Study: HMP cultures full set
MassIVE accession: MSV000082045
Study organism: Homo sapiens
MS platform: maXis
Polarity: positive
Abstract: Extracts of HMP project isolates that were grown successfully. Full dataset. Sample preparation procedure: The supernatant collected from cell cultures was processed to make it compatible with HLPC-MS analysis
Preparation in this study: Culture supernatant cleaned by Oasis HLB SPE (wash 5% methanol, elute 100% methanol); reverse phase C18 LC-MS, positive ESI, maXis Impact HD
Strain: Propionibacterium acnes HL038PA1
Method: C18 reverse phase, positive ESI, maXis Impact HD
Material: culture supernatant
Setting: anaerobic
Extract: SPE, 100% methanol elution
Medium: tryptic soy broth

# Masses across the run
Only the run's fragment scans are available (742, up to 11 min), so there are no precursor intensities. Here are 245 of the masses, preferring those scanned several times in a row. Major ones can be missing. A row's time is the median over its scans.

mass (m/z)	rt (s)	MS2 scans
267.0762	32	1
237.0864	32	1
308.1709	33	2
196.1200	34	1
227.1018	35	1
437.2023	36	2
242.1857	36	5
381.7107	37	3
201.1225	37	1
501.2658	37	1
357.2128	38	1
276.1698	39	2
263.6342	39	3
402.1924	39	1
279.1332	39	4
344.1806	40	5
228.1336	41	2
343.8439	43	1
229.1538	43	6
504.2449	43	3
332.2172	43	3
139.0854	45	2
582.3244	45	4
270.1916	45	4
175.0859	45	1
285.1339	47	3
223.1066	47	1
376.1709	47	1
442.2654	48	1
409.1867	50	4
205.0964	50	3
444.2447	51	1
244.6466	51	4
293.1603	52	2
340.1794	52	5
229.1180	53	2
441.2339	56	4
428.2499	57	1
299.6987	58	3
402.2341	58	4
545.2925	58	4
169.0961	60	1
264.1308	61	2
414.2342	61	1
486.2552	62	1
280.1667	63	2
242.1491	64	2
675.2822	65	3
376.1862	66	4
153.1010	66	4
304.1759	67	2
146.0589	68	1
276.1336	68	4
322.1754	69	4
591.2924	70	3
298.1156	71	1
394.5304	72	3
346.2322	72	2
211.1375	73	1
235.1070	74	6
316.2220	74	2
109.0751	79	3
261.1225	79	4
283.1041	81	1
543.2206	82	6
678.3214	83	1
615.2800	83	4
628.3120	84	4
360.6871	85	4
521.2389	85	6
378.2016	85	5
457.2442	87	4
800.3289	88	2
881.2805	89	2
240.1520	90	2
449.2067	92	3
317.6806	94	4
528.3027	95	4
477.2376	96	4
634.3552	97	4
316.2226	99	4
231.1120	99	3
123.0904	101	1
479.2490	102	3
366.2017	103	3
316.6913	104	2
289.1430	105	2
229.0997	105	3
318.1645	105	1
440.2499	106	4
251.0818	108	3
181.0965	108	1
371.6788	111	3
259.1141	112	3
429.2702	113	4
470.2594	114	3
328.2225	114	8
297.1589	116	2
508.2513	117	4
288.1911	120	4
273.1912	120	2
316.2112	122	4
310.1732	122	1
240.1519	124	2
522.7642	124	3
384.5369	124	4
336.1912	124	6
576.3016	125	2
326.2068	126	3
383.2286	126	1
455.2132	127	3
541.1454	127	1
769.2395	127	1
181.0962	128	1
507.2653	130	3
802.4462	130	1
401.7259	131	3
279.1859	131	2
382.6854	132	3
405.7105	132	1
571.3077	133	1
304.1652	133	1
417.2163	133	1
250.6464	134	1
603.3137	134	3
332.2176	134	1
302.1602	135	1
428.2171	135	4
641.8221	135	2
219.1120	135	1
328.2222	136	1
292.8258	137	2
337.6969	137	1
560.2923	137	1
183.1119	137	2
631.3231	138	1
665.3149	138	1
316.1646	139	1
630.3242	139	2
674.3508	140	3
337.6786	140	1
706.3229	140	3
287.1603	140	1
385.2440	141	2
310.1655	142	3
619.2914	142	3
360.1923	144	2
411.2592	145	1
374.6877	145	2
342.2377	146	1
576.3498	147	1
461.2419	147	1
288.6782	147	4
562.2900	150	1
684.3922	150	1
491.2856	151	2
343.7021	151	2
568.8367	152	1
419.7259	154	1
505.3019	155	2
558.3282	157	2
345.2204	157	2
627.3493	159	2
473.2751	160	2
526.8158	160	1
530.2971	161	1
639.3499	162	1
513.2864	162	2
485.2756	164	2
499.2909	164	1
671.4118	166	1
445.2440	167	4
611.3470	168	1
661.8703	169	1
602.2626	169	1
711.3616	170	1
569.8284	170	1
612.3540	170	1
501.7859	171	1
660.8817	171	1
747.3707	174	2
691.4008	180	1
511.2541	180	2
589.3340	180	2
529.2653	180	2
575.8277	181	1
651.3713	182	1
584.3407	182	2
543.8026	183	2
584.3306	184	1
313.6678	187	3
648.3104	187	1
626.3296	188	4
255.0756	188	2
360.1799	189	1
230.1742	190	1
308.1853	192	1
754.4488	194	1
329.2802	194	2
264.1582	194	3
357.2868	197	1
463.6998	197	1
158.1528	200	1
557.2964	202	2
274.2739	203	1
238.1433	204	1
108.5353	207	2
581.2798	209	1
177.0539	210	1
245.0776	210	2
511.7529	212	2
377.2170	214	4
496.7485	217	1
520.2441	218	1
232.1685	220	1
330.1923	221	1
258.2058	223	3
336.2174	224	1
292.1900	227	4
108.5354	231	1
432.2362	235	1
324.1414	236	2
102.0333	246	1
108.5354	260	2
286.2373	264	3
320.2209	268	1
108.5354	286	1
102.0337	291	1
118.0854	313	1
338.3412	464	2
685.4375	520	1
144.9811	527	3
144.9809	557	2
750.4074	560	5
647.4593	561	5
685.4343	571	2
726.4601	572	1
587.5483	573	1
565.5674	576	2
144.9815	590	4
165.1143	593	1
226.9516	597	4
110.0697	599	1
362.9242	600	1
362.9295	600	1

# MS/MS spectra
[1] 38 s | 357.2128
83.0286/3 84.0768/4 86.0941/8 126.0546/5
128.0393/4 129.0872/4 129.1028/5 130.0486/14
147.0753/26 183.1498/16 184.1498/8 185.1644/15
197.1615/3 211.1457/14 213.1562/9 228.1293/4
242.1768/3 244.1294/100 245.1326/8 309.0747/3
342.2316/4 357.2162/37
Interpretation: Tentatively Ile-Pro-Gln, CCC(C)C(N)C(=O)N1CCCC1C(=O)NC(CCC(N)=O)C(=O)O or a related isomer (C16H28N4O5, [M+H]+). Confidence 0.52.
Chance of each structure for C16H28N4O5 [M+H]+:
  26% Ile-Pro-Gln, CCC(C)C(N)C(=O)N1CCCC1C(=O)NC(CCC(N)=O)C(=O)O
  15% Leu-Pro-Gln, CC(C)CC(N)C(=O)N1CCCC1C(=O)NC(CCC(N)=O)C(=O)O
  59% none of these
Peak formulas, by exact mass:
  m/z 126.0546 C6H8NO2+
  m/z 129.1028 C6H13N2O+
  m/z 130.0486 C5H8NO3+
  m/z 147.0753 C5H11N2O3+
  m/z 183.1498 C10H19N2O+
  m/z 185.1644 C10H21N2O+
  m/z 244.1294 C10H18N3O4+
  m/z 357.2162 precursor

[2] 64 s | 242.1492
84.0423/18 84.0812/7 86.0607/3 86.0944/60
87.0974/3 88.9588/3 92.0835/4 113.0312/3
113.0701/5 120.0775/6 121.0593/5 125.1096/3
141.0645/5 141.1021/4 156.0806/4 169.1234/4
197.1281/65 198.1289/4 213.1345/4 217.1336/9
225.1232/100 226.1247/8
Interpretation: Tentatively CC(C)CC1NC(=O)C(CCC(N)=O)NC1=O or a related isomer (C11H19N3O3, [M+H]+). Confidence 0.67. Class: Carboxylic acids and derivatives.
Peak formulas, by exact mass:
  m/z 84.0812 C5H10N+
  m/z 113.0701 C5H9N2O+
  m/z 121.0593 C3H9N2O3+
  m/z 141.0645 C6H9N2O2+
  m/z 197.1281 C10H17N2O2+ (loss of CH3NO)
  m/z 225.1232 C11H17N2O3+ (loss of NH3)

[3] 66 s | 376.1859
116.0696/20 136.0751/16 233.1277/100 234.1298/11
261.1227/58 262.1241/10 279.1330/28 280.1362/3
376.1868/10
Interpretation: [M+H]+ of C19H25N3O5; probably Pro-Tyr-Pro, O=C(NC(Cc1ccc(O)cc1)C(=O)N1CCCC1C(=O)O)C1CCCN1 or a near isomer. Confidence 0.74.
Peak formulas, by exact mass:
  m/z 116.0696 C5H10NO2+
  m/z 136.0751 C8H10NO+
  m/z 233.1277 C13H17N2O2+
  m/z 261.1227 C14H17N2O3+
  m/z 279.1330 C14H19N2O4+ (loss of C5H7NO)
  m/z 376.1868 precursor

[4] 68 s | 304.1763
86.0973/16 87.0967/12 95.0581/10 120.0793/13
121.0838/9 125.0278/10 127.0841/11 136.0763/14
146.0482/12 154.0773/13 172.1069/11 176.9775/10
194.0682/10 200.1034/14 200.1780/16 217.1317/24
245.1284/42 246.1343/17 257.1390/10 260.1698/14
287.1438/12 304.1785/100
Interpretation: Tentatively N=C(N)NCCCC1NC(=O)C(Cc2ccccc2)NC1=O or a related isomer (C15H21N5O2, [M+H]+). Confidence 0.68.
Peak formulas, by exact mass:
  m/z 86.0973 C5H12N+
  m/z 120.0793 C8H10N+
  m/z 136.0763 C8H10NO+
  m/z 146.0482 C8H6N2O+•
  m/z 154.0773 C12H10+•
  m/z 172.1069 C7H14N3O2+
  m/z 194.0682 C7H8N5O2+
  m/z 245.1284 C14H17N2O2+ (loss of CH5N3)
  m/z 257.1390 C14H17N4O+ (loss of CH5NO)
  m/z 304.1785 precursor

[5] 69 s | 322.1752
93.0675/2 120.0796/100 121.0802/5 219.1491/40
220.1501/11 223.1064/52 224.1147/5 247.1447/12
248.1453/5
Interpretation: [M+H]+ of C16H23N3O4; probably Val-Phe-Gly, CC(C)C(N)C(=O)NC(Cc1ccccc1)C(=O)NCC(=O)O or a near isomer. Confidence 0.79. Class: Polypeptides.
Peak formulas, by exact mass:
  m/z 120.0796 C8H10N+
  m/z 219.1491 C13H19N2O+
  m/z 223.1064 C11H15N2O3+ (loss of C5H9NO)
  m/z 247.1447 C14H19N2O2+ (loss of C2H5NO2)

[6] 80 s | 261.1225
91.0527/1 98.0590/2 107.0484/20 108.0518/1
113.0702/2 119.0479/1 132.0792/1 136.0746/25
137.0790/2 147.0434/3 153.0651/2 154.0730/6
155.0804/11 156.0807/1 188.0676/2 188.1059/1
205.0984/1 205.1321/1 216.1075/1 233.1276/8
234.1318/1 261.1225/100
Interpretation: Level 3: C14H16N2O3 | [M+H]+ | cyclo(tyrosyl-prolyl) or isomer | O=C1C(Cc2ccc(O)cc2)N=C(O)C2CCCN12. (Carboxylic acids and derivatives).
Peak formulas, by exact mass:
  m/z 91.0527 C7H7+
  m/z 98.0590 C5H8NO+
  m/z 107.0484 C7H7O+
  m/z 113.0702 C5H9N2O+
  m/z 119.0479 C8H7O+
  m/z 136.0746 C8H10NO+
  m/z 147.0434 C9H7O2+
  m/z 153.0651 C7H9N2O2+
  m/z 154.0730 C7H10N2O2+•
  m/z 155.0804 C7H11N2O2+
  m/z 188.1059 C12H14NO+ (loss of C2H3NO2)
  m/z 233.1276 C13H17N2O2+ (loss of CO)
  m/z 261.1225 precursor

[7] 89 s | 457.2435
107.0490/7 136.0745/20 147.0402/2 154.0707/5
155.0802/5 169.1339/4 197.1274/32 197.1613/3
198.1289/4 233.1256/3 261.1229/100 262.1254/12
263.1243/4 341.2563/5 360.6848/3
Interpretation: Tentatively Mabetailiamide, CC(C)C1NC(=O)C2CCCN2C(=O)C(Cc2ccc(O)cc2)NC(=O)C2CCCN2C1=O or a related isomer (C24H32N4O5, [M+H]+). Confidence 0.59. Class: Carboxylic acids and derivatives.
Peak formulas, by exact mass:
  m/z 107.0490 C7H7O+
  m/z 136.0745 C8H10NO+
  m/z 154.0707 C4H12NO5+
  m/z 155.0802 C7H11N2O2+
  m/z 169.1339 C9H17N2O+
  m/z 197.1274 C10H17N2O2+
  m/z 261.1229 C14H17N2O3+
  m/z 341.2563 C22H33N2O+

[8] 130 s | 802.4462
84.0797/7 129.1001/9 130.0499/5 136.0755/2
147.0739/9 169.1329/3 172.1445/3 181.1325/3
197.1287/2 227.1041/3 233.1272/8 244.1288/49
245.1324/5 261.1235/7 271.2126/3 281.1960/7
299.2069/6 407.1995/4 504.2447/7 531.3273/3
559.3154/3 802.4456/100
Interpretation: Tentatively CC(NC(=O)C(N)CCCCN)C(=O)NC(C(=O)N1CCCC1C(=O)NC(Cc1ccc(O)cc1)C(=O)N1CCCC1C(=O)NC(CCC(N)=O)C(=O)O)C(C)C or a related isomer (C38H59N9O10, [M+H]+). Confidence 0.56. Class: Carboxylic acids and derivatives.
Peak formulas, by exact mass:
  m/z 84.0797 C5H10N+
  m/z 130.0499 C5H8NO3+
  m/z 136.0755 C8H10NO+
  m/z 169.1329 C9H17N2O+
  m/z 172.1445 C8H18N3O+
  m/z 181.1325 C10H17N2O+
  m/z 197.1287 C10H17N2O2+
  m/z 227.1041 C11H11N6+
  m/z 233.1272 C13H17N2O2+
  m/z 261.1235 C14H17N2O3+
  m/z 271.2126 C13H27N4O2+
  m/z 299.2069 C14H27N4O3+
  m/z 802.4456 precursor

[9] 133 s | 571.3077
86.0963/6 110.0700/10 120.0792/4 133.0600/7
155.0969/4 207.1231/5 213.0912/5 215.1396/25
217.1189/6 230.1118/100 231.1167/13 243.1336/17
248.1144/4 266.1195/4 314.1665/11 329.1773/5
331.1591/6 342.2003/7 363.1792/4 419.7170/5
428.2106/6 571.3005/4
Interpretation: Tentatively CCC(C)C(NC(=O)C(N)CCC(=O)O)C(=O)NC(C(=O)N1CCCC1C(=O)NC(CC(N)=O)C(=O)O)C(C)C or a related isomer (C25H42N6O9, [M+H]+). Confidence 0.51.
Chance of each structure for C25H42N6O9 [M+H]+:
  13% CCC(C)C(NC(=O)C(N)CCC(=O)O)C(=O)NC(C(=O)N1CCCC1C(=O)NC(CC(N)=O)C(=O)O)C(C)C
  87% none of these
Peak formulas, by exact mass:
  m/z 86.0963 C5H12N+
  m/z 110.0700 C5H8N3+
  m/z 120.0792 C8H10N+
  m/z 133.0600 C4H9N2O3+
  m/z 213.0912 C14H13O2+
  m/z 215.1396 C10H19N2O3+
  m/z 230.1118 C9H16N3O4+
  m/z 248.1144 C11H14N5O2+
  m/z 331.1591 C13H23N4O6+
  m/z 342.2003 C16H28N3O5+
  m/z 428.2106 C18H30N5O7+
  m/z 571.3005 precursor

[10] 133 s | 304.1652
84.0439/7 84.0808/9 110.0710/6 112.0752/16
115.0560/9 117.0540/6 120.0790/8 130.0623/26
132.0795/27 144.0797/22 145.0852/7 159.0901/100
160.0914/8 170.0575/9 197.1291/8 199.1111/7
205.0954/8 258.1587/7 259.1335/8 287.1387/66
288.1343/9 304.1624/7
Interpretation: Tentatively tryptophylvaline, CC(C)C(NC(=O)C(N)Cc1c[nH]c2ccccc12)C(=O)O or a related isomer (C16H21N3O3, [M+H]+). Confidence 0.52. Class: Carboxylic acids and derivatives.
Peak formulas, by exact mass:
  m/z 84.0439 C4H6NO+
  m/z 84.0808 C5H10N+
  m/z 110.0710 C5H8N3+
  m/z 112.0752 C6H10NO+
  m/z 117.0540 C5H9O3+
  m/z 132.0795 C9H10N+
  m/z 144.0797 C10H10N+
  m/z 159.0901 C10H11N2+
  m/z 197.1291 C10H17N2O2+
  m/z 199.1111 C14H15O+
  m/z 205.0954 C11H13N2O2+ (loss of C5H9NO)
  m/z 258.1587 C15H20N3O+ (loss of CH2O2)
  m/z 287.1387 C16H19N2O3+ (loss of NH3)
  m/z 288.1343 C15H18N3O3+ (loss of CH4)
  m/z 304.1624 precursor

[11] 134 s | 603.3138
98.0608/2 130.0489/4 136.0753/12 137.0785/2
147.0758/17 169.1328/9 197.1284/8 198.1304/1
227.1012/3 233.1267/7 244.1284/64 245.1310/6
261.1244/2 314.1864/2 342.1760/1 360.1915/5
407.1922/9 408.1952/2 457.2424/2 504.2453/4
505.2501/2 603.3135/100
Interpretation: [M+H]+ of C29H42N6O8; probably CC(C)C(N)C(=O)N1CCCC1C(=O)NC(Cc1ccc(O)cc1)C(=O)N1CCCC1C(=O)NC(CCC(N)=O)C(=O)O or a near isomer. Confidence 0.78. Class: Polypeptides.
Peak formulas, by exact mass:
  m/z 130.0489 C5H8NO3+
  m/z 136.0753 C8H10NO+
  m/z 147.0758 C5H11N2O3+
  m/z 169.1328 C9H17N2O+
  m/z 197.1284 C10H17N2O2+
  m/z 227.1012 C10H15N2O4+
  m/z 233.1267 C13H17N2O2+
  m/z 244.1284 C10H18N3O4+
  m/z 360.1915 C19H26N3O4+
  m/z 504.2453 C24H34N5O7+ (loss of C5H9NO)
  m/z 603.3135 precursor

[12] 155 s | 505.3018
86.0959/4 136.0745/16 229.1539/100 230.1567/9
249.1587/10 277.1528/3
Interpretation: Tentatively CCC(C)C(NC(=O)C1CCCN1C(=O)C(NC(=O)C(N)Cc1ccc(O)cc1)C(C)CC)C(=O)O or a related isomer (C26H40N4O6, [M+H]+). Confidence 0.53. Class: Polypeptides.
Chance of each structure for C26H40N4O6 [M+H]+:
  38% CCC(C)C(NC(=O)C1CCCN1C(=O)C(NC(=O)C(N)Cc1ccc(O)cc1)C(C)CC)C(=O)O
  3% CCC(C)C(NC(=O)C1CCCN1C(=O)C(CC(C)C)NC(=O)C(N)Cc1ccc(O)cc1)C(=O)O (in silico)
  3% CCC(C)C(NC(=O)C(N)Cc1ccc(O)cc1)C(=O)N1CCCC1C(=O)NC(CC(C)C)C(=O)O (in silico)
  56% none of these
Peak formulas, by exact mass:
  m/z 86.0959 C5H12N+
  m/z 136.0745 C8H10NO+
  m/z 229.1539 C11H21N2O3+
  m/z 249.1587 C14H21N2O2+

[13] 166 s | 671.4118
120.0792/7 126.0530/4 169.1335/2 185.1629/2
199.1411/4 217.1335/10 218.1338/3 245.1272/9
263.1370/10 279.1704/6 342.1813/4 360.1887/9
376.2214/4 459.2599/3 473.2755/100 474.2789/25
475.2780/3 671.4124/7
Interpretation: Tentatively CC(C)CC(NC(=O)C(Cc1ccccc1)NC(=O)C1CCCN1C(=O)C1CCCN1C(=O)C(NC(=O)C(N)C(C)C)C(C)C)C(=O)O or a related isomer (C35H54N6O7, [M+H]+). Confidence 0.57. Class: Polypeptides.
Peak formulas, by exact mass:
  m/z 120.0792 C8H10N+
  m/z 217.1335 C13H17N2O+
  m/z 245.1272 C14H17N2O2+
  m/z 279.1704 C15H23N2O3+
  m/z 376.2214 C20H30N3O4+
  m/z 473.2755 C25H37N4O5+
  m/z 671.4124 precursor

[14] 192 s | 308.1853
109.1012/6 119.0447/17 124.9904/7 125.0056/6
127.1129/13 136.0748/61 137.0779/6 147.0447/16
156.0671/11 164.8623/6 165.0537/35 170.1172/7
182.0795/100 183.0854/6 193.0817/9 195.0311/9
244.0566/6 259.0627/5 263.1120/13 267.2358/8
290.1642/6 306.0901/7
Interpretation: Tentatively Tyr-C8:0, CCCCCCCC(=O)NC(Cc1ccc(O)cc1)C(=O)O or a related isomer (C17H25NO4, [M+H]+). Confidence 0.54. Class: Carboxylic acids and derivatives. A better scan would help confirm this.
Chance of each structure for C17H25NO4 [M+H]+:
  17% Tyr-C8:0, CCCCCCCC(=O)NC(Cc1ccc(O)cc1)C(=O)O
  83% none of these
Peak formulas, by exact mass:
  m/z 109.1012 C8H13+
  m/z 136.0748 C8H10NO+
  m/z 147.0447 C9H7O2+
  m/z 165.0537 C9H9O3+
  m/z 170.1172 C9H16NO2+
  m/z 182.0795 C9H12NO3+

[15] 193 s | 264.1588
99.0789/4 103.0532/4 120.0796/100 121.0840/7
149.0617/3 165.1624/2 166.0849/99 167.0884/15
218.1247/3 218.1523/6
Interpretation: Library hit: Phe-C6:0; C15H21NO3; [M+H]+; C(=O)(O)C(Cc1ccccc1)NC(=O)CCCCC. Stereochemistry is not determined.
Peak formulas, by exact mass:
  m/z 99.0789 C6H11O+ (piece *C(=O)CCCCC)
  m/z 103.0532 C8H7+
  m/z 120.0796 C8H10N+ phenylalanine immonium
  m/z 166.0849 C9H12NO2+ (piece *NC(Cc1ccccc1)C(=O)O)
  m/z 218.1523 C14H20NO+ (loss of CH2O2)

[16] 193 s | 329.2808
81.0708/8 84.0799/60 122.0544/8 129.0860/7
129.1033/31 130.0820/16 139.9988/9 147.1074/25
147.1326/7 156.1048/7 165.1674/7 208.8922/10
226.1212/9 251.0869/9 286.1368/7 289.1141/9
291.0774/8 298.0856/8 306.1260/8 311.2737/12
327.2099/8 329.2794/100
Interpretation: Tentatively Lys-C12:0, CCCCCCCCCCCC(=O)NC(CCCCN)C(=O)O or a related isomer (C18H36N2O3, [M+H]+).

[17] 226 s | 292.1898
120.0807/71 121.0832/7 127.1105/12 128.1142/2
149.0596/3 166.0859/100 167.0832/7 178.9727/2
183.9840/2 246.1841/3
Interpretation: Neutral formula C17H25NO3 ([M+H]+); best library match Phe-C8:0, SMILES CCCCCCCC(=O)NC(Cc1ccccc1)C(=O)O.
Peak formulas, by exact mass:
  m/z 120.0807 C8H10N+ phenylalanine immonium
  m/z 127.1105 C8H15O+ (piece *C(=O)CCCCCCC)
  m/z 149.0596 C9H9O2+ (piece *C(Cc1ccccc1)C(=O)O)
  m/z 166.0859 C9H12NO2+ (piece *NC(Cc1ccccc1)C(=O)O)
  m/z 246.1841 C16H24NO+ (loss of CH2O2)

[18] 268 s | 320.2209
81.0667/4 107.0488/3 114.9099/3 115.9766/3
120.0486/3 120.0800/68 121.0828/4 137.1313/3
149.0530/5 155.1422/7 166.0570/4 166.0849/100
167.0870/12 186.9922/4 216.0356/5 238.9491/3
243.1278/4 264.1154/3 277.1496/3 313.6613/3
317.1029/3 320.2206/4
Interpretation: Tentatively Phe-C10:0, CCCCCCCCCC(=O)NC(Cc1ccccc1)C(=O)O or a related isomer (C19H29NO3, [M+H]+). Confidence 0.69. Class: Carboxylic acids and derivatives. A better scan would help confirm this.
Chance of each structure for C19H29NO3 [M+H]+:
  39% Phe-C10:0, CCCCCCCCCC(=O)NC(Cc1ccccc1)C(=O)O
  3% 2-(3,7-dimethyloctanoylamino)-3-phenylpropanoic acid, CC(C)CCCC(C)CC(=O)NC(Cc1ccccc1)C(=O)O
  58% none of these
Peak formulas, by exact mass:
  m/z 120.0800 C8H10N+
  m/z 155.1422 C10H19O+
  m/z 166.0849 C9H12NO2+
  m/z 320.2206 precursor

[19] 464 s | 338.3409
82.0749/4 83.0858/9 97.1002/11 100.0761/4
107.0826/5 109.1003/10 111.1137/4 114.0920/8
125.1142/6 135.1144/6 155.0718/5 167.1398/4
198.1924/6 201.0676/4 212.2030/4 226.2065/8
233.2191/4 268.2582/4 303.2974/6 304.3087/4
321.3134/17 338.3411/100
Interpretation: Probably FA 22:1 amide, C22H43NO, as [M+H]+.

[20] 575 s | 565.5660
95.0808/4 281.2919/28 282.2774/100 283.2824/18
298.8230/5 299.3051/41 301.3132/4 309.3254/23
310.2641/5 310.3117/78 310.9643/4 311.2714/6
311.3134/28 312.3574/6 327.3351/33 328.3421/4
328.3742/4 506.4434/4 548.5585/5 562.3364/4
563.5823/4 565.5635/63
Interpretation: [M+H]+ of C36H72N2O2; probably N-[2-(hexadecanoylamino)ethyl]octadecanamide, CCCCCCCCCCCCCCCCCC(=O)NCCNC(=O)CCCCCCCCCCCCCCC or a near isomer. Confidence 0.72.
Peak formulas, by exact mass:
  m/z 282.2774 C18H36NO+
  m/z 299.3051 C18H39N2O+
  m/z 309.3254 C20H41N2+
  m/z 310.3117 C20H40NO+
  m/z 327.3351 C20H43N2O+
  m/z 565.5635 precursor

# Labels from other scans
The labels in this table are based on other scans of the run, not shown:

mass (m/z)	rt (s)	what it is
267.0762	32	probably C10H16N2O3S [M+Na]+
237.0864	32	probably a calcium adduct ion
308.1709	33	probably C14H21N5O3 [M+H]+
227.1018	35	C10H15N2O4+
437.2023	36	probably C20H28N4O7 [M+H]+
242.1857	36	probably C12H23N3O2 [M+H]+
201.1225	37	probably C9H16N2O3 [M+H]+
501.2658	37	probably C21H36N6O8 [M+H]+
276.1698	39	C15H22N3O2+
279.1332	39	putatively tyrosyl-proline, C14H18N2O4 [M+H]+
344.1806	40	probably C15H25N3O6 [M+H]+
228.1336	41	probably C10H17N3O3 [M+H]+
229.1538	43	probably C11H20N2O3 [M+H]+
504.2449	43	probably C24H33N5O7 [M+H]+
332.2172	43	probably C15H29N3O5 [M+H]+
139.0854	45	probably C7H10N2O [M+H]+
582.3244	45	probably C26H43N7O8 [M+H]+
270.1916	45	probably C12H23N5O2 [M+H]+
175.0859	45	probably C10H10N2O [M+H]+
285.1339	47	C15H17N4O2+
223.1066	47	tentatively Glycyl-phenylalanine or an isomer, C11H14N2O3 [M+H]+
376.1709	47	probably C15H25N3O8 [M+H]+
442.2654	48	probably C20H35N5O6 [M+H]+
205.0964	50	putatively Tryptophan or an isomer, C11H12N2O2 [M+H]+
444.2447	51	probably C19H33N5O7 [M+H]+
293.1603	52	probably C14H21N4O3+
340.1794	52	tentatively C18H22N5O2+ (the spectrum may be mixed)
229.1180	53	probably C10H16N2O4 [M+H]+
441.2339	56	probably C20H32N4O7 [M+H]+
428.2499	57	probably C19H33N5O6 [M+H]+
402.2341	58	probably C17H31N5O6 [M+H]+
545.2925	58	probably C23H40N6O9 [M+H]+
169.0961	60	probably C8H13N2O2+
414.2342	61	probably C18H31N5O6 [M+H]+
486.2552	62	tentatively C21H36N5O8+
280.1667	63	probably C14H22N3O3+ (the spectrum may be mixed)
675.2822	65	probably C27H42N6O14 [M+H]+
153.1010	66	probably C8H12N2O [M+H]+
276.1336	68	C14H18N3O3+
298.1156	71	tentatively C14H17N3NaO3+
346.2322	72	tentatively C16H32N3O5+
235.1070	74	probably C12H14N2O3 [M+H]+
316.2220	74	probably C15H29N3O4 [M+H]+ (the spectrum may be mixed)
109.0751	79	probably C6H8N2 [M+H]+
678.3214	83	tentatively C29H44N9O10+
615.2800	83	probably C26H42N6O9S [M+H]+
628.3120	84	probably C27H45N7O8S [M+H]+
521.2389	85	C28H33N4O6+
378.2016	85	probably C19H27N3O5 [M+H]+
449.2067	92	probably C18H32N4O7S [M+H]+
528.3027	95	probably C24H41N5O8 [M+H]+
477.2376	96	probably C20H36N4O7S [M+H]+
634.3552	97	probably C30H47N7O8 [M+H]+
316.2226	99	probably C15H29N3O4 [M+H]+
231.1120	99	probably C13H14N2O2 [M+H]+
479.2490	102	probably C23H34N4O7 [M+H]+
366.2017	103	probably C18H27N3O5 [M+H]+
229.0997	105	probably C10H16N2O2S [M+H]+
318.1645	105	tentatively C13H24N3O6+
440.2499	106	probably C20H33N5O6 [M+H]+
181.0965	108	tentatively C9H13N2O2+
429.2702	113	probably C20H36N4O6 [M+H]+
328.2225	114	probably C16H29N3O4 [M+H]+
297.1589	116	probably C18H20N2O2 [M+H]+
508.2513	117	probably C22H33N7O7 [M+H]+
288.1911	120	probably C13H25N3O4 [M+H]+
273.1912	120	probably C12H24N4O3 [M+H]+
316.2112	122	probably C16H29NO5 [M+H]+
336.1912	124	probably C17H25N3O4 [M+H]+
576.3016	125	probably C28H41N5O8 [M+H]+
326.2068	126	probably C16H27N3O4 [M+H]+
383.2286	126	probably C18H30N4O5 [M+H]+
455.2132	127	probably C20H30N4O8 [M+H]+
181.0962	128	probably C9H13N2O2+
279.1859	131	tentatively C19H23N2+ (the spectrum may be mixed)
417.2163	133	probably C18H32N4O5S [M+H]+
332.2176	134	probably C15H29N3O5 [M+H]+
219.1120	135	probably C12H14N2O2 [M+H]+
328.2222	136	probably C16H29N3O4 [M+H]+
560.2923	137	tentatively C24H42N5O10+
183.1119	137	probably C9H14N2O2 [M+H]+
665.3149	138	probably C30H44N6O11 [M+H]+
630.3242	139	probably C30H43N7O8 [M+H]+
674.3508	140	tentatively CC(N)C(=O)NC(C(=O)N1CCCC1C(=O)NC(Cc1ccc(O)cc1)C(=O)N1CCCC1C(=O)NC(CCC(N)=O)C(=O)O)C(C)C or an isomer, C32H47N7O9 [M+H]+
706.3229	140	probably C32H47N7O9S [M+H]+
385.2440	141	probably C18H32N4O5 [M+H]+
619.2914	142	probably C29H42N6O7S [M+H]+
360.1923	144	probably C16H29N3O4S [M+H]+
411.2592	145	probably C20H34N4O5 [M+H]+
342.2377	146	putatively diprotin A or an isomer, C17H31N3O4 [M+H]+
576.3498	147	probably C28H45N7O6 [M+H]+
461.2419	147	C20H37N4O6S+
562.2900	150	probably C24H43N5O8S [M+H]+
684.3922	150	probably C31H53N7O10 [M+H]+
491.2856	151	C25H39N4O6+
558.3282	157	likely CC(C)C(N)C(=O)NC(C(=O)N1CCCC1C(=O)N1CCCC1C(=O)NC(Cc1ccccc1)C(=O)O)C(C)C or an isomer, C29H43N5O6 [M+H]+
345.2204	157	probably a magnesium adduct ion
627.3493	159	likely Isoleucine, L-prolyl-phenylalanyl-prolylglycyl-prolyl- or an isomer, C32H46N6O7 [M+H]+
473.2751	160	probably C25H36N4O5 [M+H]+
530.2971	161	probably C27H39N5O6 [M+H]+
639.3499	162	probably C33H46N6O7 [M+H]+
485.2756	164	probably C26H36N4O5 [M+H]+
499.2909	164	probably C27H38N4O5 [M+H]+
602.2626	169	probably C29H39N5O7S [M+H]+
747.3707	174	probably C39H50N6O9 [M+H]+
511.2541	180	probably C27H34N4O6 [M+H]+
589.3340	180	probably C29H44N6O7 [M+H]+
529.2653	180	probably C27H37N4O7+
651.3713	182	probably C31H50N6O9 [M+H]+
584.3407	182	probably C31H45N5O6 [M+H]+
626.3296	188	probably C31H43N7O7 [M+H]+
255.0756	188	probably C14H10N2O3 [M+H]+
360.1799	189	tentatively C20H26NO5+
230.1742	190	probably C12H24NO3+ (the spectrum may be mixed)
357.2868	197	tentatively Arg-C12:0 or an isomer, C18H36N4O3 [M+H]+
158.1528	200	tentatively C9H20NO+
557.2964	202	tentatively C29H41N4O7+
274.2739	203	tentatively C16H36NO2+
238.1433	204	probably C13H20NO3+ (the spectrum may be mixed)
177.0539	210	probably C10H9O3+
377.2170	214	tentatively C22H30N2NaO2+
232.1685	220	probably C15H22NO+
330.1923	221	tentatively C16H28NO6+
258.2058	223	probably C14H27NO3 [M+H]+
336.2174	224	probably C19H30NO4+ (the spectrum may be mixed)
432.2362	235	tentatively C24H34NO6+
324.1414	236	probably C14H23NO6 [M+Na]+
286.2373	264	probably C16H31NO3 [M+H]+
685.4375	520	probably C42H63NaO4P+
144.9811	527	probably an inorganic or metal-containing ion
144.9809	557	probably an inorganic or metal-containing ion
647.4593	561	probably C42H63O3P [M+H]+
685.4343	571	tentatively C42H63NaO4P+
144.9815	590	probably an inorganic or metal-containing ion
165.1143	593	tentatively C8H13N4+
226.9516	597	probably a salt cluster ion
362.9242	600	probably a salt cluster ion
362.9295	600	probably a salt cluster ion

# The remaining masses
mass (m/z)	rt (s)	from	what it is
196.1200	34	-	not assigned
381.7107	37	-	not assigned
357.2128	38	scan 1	tentatively Ile-Pro-Gln or an isomer, C16H28N4O5 [M+H]+
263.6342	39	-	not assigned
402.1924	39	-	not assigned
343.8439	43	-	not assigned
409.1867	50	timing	probably [2M+H]+ of the molecule that gives 205.0964 (putatively Tryptophan or an isomer)
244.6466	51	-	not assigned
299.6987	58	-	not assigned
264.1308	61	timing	probably [M+Na]+ of the molecule that gives 242.1491 (tentatively CC(C)CC1NC(=O)C(CCC(N)=O)NC1=O or an isomer)
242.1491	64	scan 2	tentatively CC(C)CC1NC(=O)C(CCC(N)=O)NC1=O or an isomer, C11H19N3O3 [M+H]+
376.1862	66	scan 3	likely Pro-Tyr-Pro or an isomer, C19H25N3O5 [M+H]+
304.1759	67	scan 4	tentatively N=C(N)NCCCC1NC(=O)C(Cc2ccccc2)NC1=O or an isomer, C15H21N5O2 [M+H]+
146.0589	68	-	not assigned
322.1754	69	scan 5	likely Val-Phe-Gly or an isomer, C16H23N3O4 [M+H]+
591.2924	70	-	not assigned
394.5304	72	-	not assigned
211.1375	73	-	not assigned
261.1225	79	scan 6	tentatively cyclo(tyrosyl-prolyl) or an isomer, C14H16N2O3 [M+H]+
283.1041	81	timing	probably [M+Na]+ of the molecule that gives 261.1225 (tentatively cyclo(tyrosyl-prolyl) or an isomer)
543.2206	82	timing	probably [2M+Na]+ of the molecule that gives 261.1225 (tentatively cyclo(tyrosyl-prolyl) or an isomer)
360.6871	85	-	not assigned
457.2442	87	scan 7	tentatively Mabetailiamide or an isomer, C24H32N4O5 [M+H]+
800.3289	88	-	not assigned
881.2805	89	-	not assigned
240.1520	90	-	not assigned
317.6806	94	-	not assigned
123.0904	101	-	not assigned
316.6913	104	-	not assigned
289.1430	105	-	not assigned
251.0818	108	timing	probably [M+Na]+ of the molecule that gives 229.0997 (C10H16N2O2S)
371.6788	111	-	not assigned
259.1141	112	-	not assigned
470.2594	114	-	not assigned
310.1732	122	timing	probably [M+Na]+ of the molecule that gives 288.1911 (C13H25N3O4)
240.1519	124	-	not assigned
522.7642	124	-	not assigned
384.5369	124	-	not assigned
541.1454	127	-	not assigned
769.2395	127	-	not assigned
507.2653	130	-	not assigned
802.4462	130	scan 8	tentatively CC(NC(=O)C(N)CCCCN)C(=O)NC(C(=O)N1CCCC1C(=O)NC(Cc1ccc(O)cc1)C(=O)N1CCCC1C(=O)NC(CCC(N)=O)C(=O)O)C(C)C or an isomer, C38H59N9O10 [M+H]+
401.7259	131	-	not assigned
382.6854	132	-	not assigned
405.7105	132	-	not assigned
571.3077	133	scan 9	tentatively CCC(C)C(NC(=O)C(N)CCC(=O)O)C(=O)NC(C(=O)N1CCCC1C(=O)NC(CC(N)=O)C(=O)O)C(C)C or an isomer, C25H42N6O9 [M+H]+
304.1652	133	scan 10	tentatively tryptophylvaline or an isomer, C16H21N3O3 [M+H]+
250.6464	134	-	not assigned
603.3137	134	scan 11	likely CC(C)C(N)C(=O)N1CCCC1C(=O)NC(Cc1ccc(O)cc1)C(=O)N1CCCC1C(=O)NC(CCC(N)=O)C(=O)O or an isomer, C29H42N6O8 [M+H]+
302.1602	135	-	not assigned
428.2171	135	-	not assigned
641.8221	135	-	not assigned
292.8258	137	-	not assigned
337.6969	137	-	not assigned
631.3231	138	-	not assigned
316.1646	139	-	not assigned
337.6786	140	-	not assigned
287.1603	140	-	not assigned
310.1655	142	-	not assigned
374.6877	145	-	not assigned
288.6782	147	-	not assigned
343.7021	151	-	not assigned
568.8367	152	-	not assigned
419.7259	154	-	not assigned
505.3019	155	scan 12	tentatively CCC(C)C(NC(=O)C1CCCN1C(=O)C(NC(=O)C(N)Cc1ccc(O)cc1)C(C)CC)C(=O)O or an isomer, C26H40N4O6 [M+H]+
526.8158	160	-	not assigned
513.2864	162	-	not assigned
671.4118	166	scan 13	tentatively CC(C)CC(NC(=O)C(Cc1ccccc1)NC(=O)C1CCCN1C(=O)C1CCCN1C(=O)C(NC(=O)C(N)C(C)C)C(C)C)C(=O)O or an isomer, C35H54N6O7 [M+H]+
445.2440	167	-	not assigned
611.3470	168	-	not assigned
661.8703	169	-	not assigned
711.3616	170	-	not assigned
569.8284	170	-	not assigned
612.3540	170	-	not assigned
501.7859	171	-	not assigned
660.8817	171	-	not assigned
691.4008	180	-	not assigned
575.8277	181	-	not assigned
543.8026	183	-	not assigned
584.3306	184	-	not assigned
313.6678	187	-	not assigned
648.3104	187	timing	probably [M+Na]+ of the molecule that gives 626.3296 (C31H43N7O7)
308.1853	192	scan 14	tentatively Tyr-C8:0 or an isomer, C17H25NO4 [M+H]+
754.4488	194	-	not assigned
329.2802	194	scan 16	tentatively Lys-C12:0 or an isomer, C18H36N2O3 [M+H]+
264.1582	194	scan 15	putatively Phe-C6:0, C15H21NO3 [M+H]+
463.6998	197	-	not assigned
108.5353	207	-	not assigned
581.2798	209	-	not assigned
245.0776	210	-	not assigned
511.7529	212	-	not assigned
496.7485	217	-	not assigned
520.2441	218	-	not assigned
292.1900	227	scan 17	putatively Phe-C8:0, C17H25NO3 [M+H]+
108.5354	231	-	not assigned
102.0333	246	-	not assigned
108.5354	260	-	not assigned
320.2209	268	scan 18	tentatively Phe-C10:0 or an isomer, C19H29NO3 [M+H]+
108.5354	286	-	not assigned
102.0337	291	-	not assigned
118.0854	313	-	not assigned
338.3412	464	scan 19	likely FA 22:1 amide, C22H43NO [M+H]+, usually a lab contaminant
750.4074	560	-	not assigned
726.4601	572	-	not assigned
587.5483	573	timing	probably [M+Na]+ of the molecule that gives 565.5674 (likely N-[2-(hexadecanoylamino)ethyl]octadecanamide or an isomer), usually a lab contaminant
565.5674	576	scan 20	likely N-[2-(hexadecanoylamino)ethyl]octadecanamide or an isomer, C36H72N2O2 [M+H]+, usually a lab contaminant
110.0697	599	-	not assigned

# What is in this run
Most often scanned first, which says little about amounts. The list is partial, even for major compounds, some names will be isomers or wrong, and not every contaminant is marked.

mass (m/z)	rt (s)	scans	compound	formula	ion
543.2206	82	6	tentatively cyclo(tyrosyl-prolyl) or an isomer	C14H16N2O3	probably [2M+Na]+
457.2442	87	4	tentatively Mabetailiamide or an isomer	C24H32N4O5	[M+H]+
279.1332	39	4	putatively tyrosyl-proline	C14H18N2O4	[M+H]+
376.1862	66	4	likely Pro-Tyr-Pro or an isomer	C19H25N3O5	[M+H]+
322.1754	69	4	likely Val-Phe-Gly or an isomer	C16H23N3O4	[M+H]+
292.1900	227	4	putatively Phe-C8:0	C17H25NO3	[M+H]+
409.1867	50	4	putatively Tryptophan or an isomer	C11H12N2O2	probably [2M+H]+
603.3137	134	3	likely CC(C)C(N)C(=O)N1CCCC1C(=O)NC(Cc1ccc(O)cc1)C(=O)N1CCCC1C(=O)NC(CCC(N)=O)C(=O)O or an isomer	C29H42N6O8	[M+H]+
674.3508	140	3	tentatively CC(N)C(=O)NC(C(=O)N1CCCC1C(=O)NC(Cc1ccc(O)cc1)C(=O)N1CCCC1C(=O)NC(CCC(N)=O)C(=O)O)C(C)C or an isomer	C32H47N7O9	[M+H]+
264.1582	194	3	putatively Phe-C6:0	C15H21NO3	[M+H]+
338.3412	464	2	likely FA 22:1 amide, usually a lab contaminant	C22H43NO	[M+H]+
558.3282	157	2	likely CC(C)C(N)C(=O)NC(C(=O)N1CCCC1C(=O)N1CCCC1C(=O)NC(Cc1ccccc1)C(=O)O)C(C)C or an isomer	C29H43N5O6	[M+H]+
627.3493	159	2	likely Isoleucine, L-prolyl-phenylalanyl-prolylglycyl-prolyl- or an isomer	C32H46N6O7	[M+H]+
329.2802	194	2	tentatively Lys-C12:0 or an isomer	C18H36N2O3	[M+H]+
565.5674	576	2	likely N-[2-(hexadecanoylamino)ethyl]octadecanamide or an isomer, usually a lab contaminant	C36H72N2O2	[M+H]+
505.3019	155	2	tentatively CCC(C)C(NC(=O)C1CCCN1C(=O)C(NC(=O)C(N)Cc1ccc(O)cc1)C(C)CC)C(=O)O or an isomer	C26H40N4O6	[M+H]+
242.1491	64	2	tentatively CC(C)CC1NC(=O)C(CCC(N)=O)NC1=O or an isomer	C11H19N3O3	[M+H]+
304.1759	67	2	tentatively N=C(N)NCCCC1NC(=O)C(Cc2ccccc2)NC1=O or an isomer	C15H21N5O2	[M+H]+
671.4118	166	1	tentatively CC(C)CC(NC(=O)C(Cc1ccccc1)NC(=O)C1CCCN1C(=O)C1CCCN1C(=O)C(NC(=O)C(N)C(C)C)C(C)C)C(=O)O or an isomer	C35H54N6O7	[M+H]+
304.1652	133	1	tentatively tryptophylvaline or an isomer	C16H21N3O3	[M+H]+
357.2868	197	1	tentatively Arg-C12:0 or an isomer	C18H36N4O3	[M+H]+
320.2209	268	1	tentatively Phe-C10:0 or an isomer	C19H29NO3	[M+H]+
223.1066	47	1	tentatively Glycyl-phenylalanine or an isomer	C11H14N2O3	[M+H]+
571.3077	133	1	tentatively CCC(C)C(NC(=O)C(N)CCC(=O)O)C(=O)NC(C(=O)N1CCCC1C(=O)NC(CC(N)=O)C(=O)O)C(C)C or an isomer	C25H42N6O9	[M+H]+
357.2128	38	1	tentatively Ile-Pro-Gln or an isomer	C16H28N4O5	[M+H]+
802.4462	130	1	tentatively CC(NC(=O)C(N)CCCCN)C(=O)NC(C(=O)N1CCCC1C(=O)NC(Cc1ccc(O)cc1)C(=O)N1CCCC1C(=O)NC(CCC(N)=O)C(=O)O)C(C)C or an isomer	C38H59N9O10	[M+H]+
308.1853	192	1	tentatively Tyr-C8:0 or an isomer	C17H25NO4	[M+H]+
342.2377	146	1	putatively diprotin A or an isomer	C17H31N3O4	[M+H]+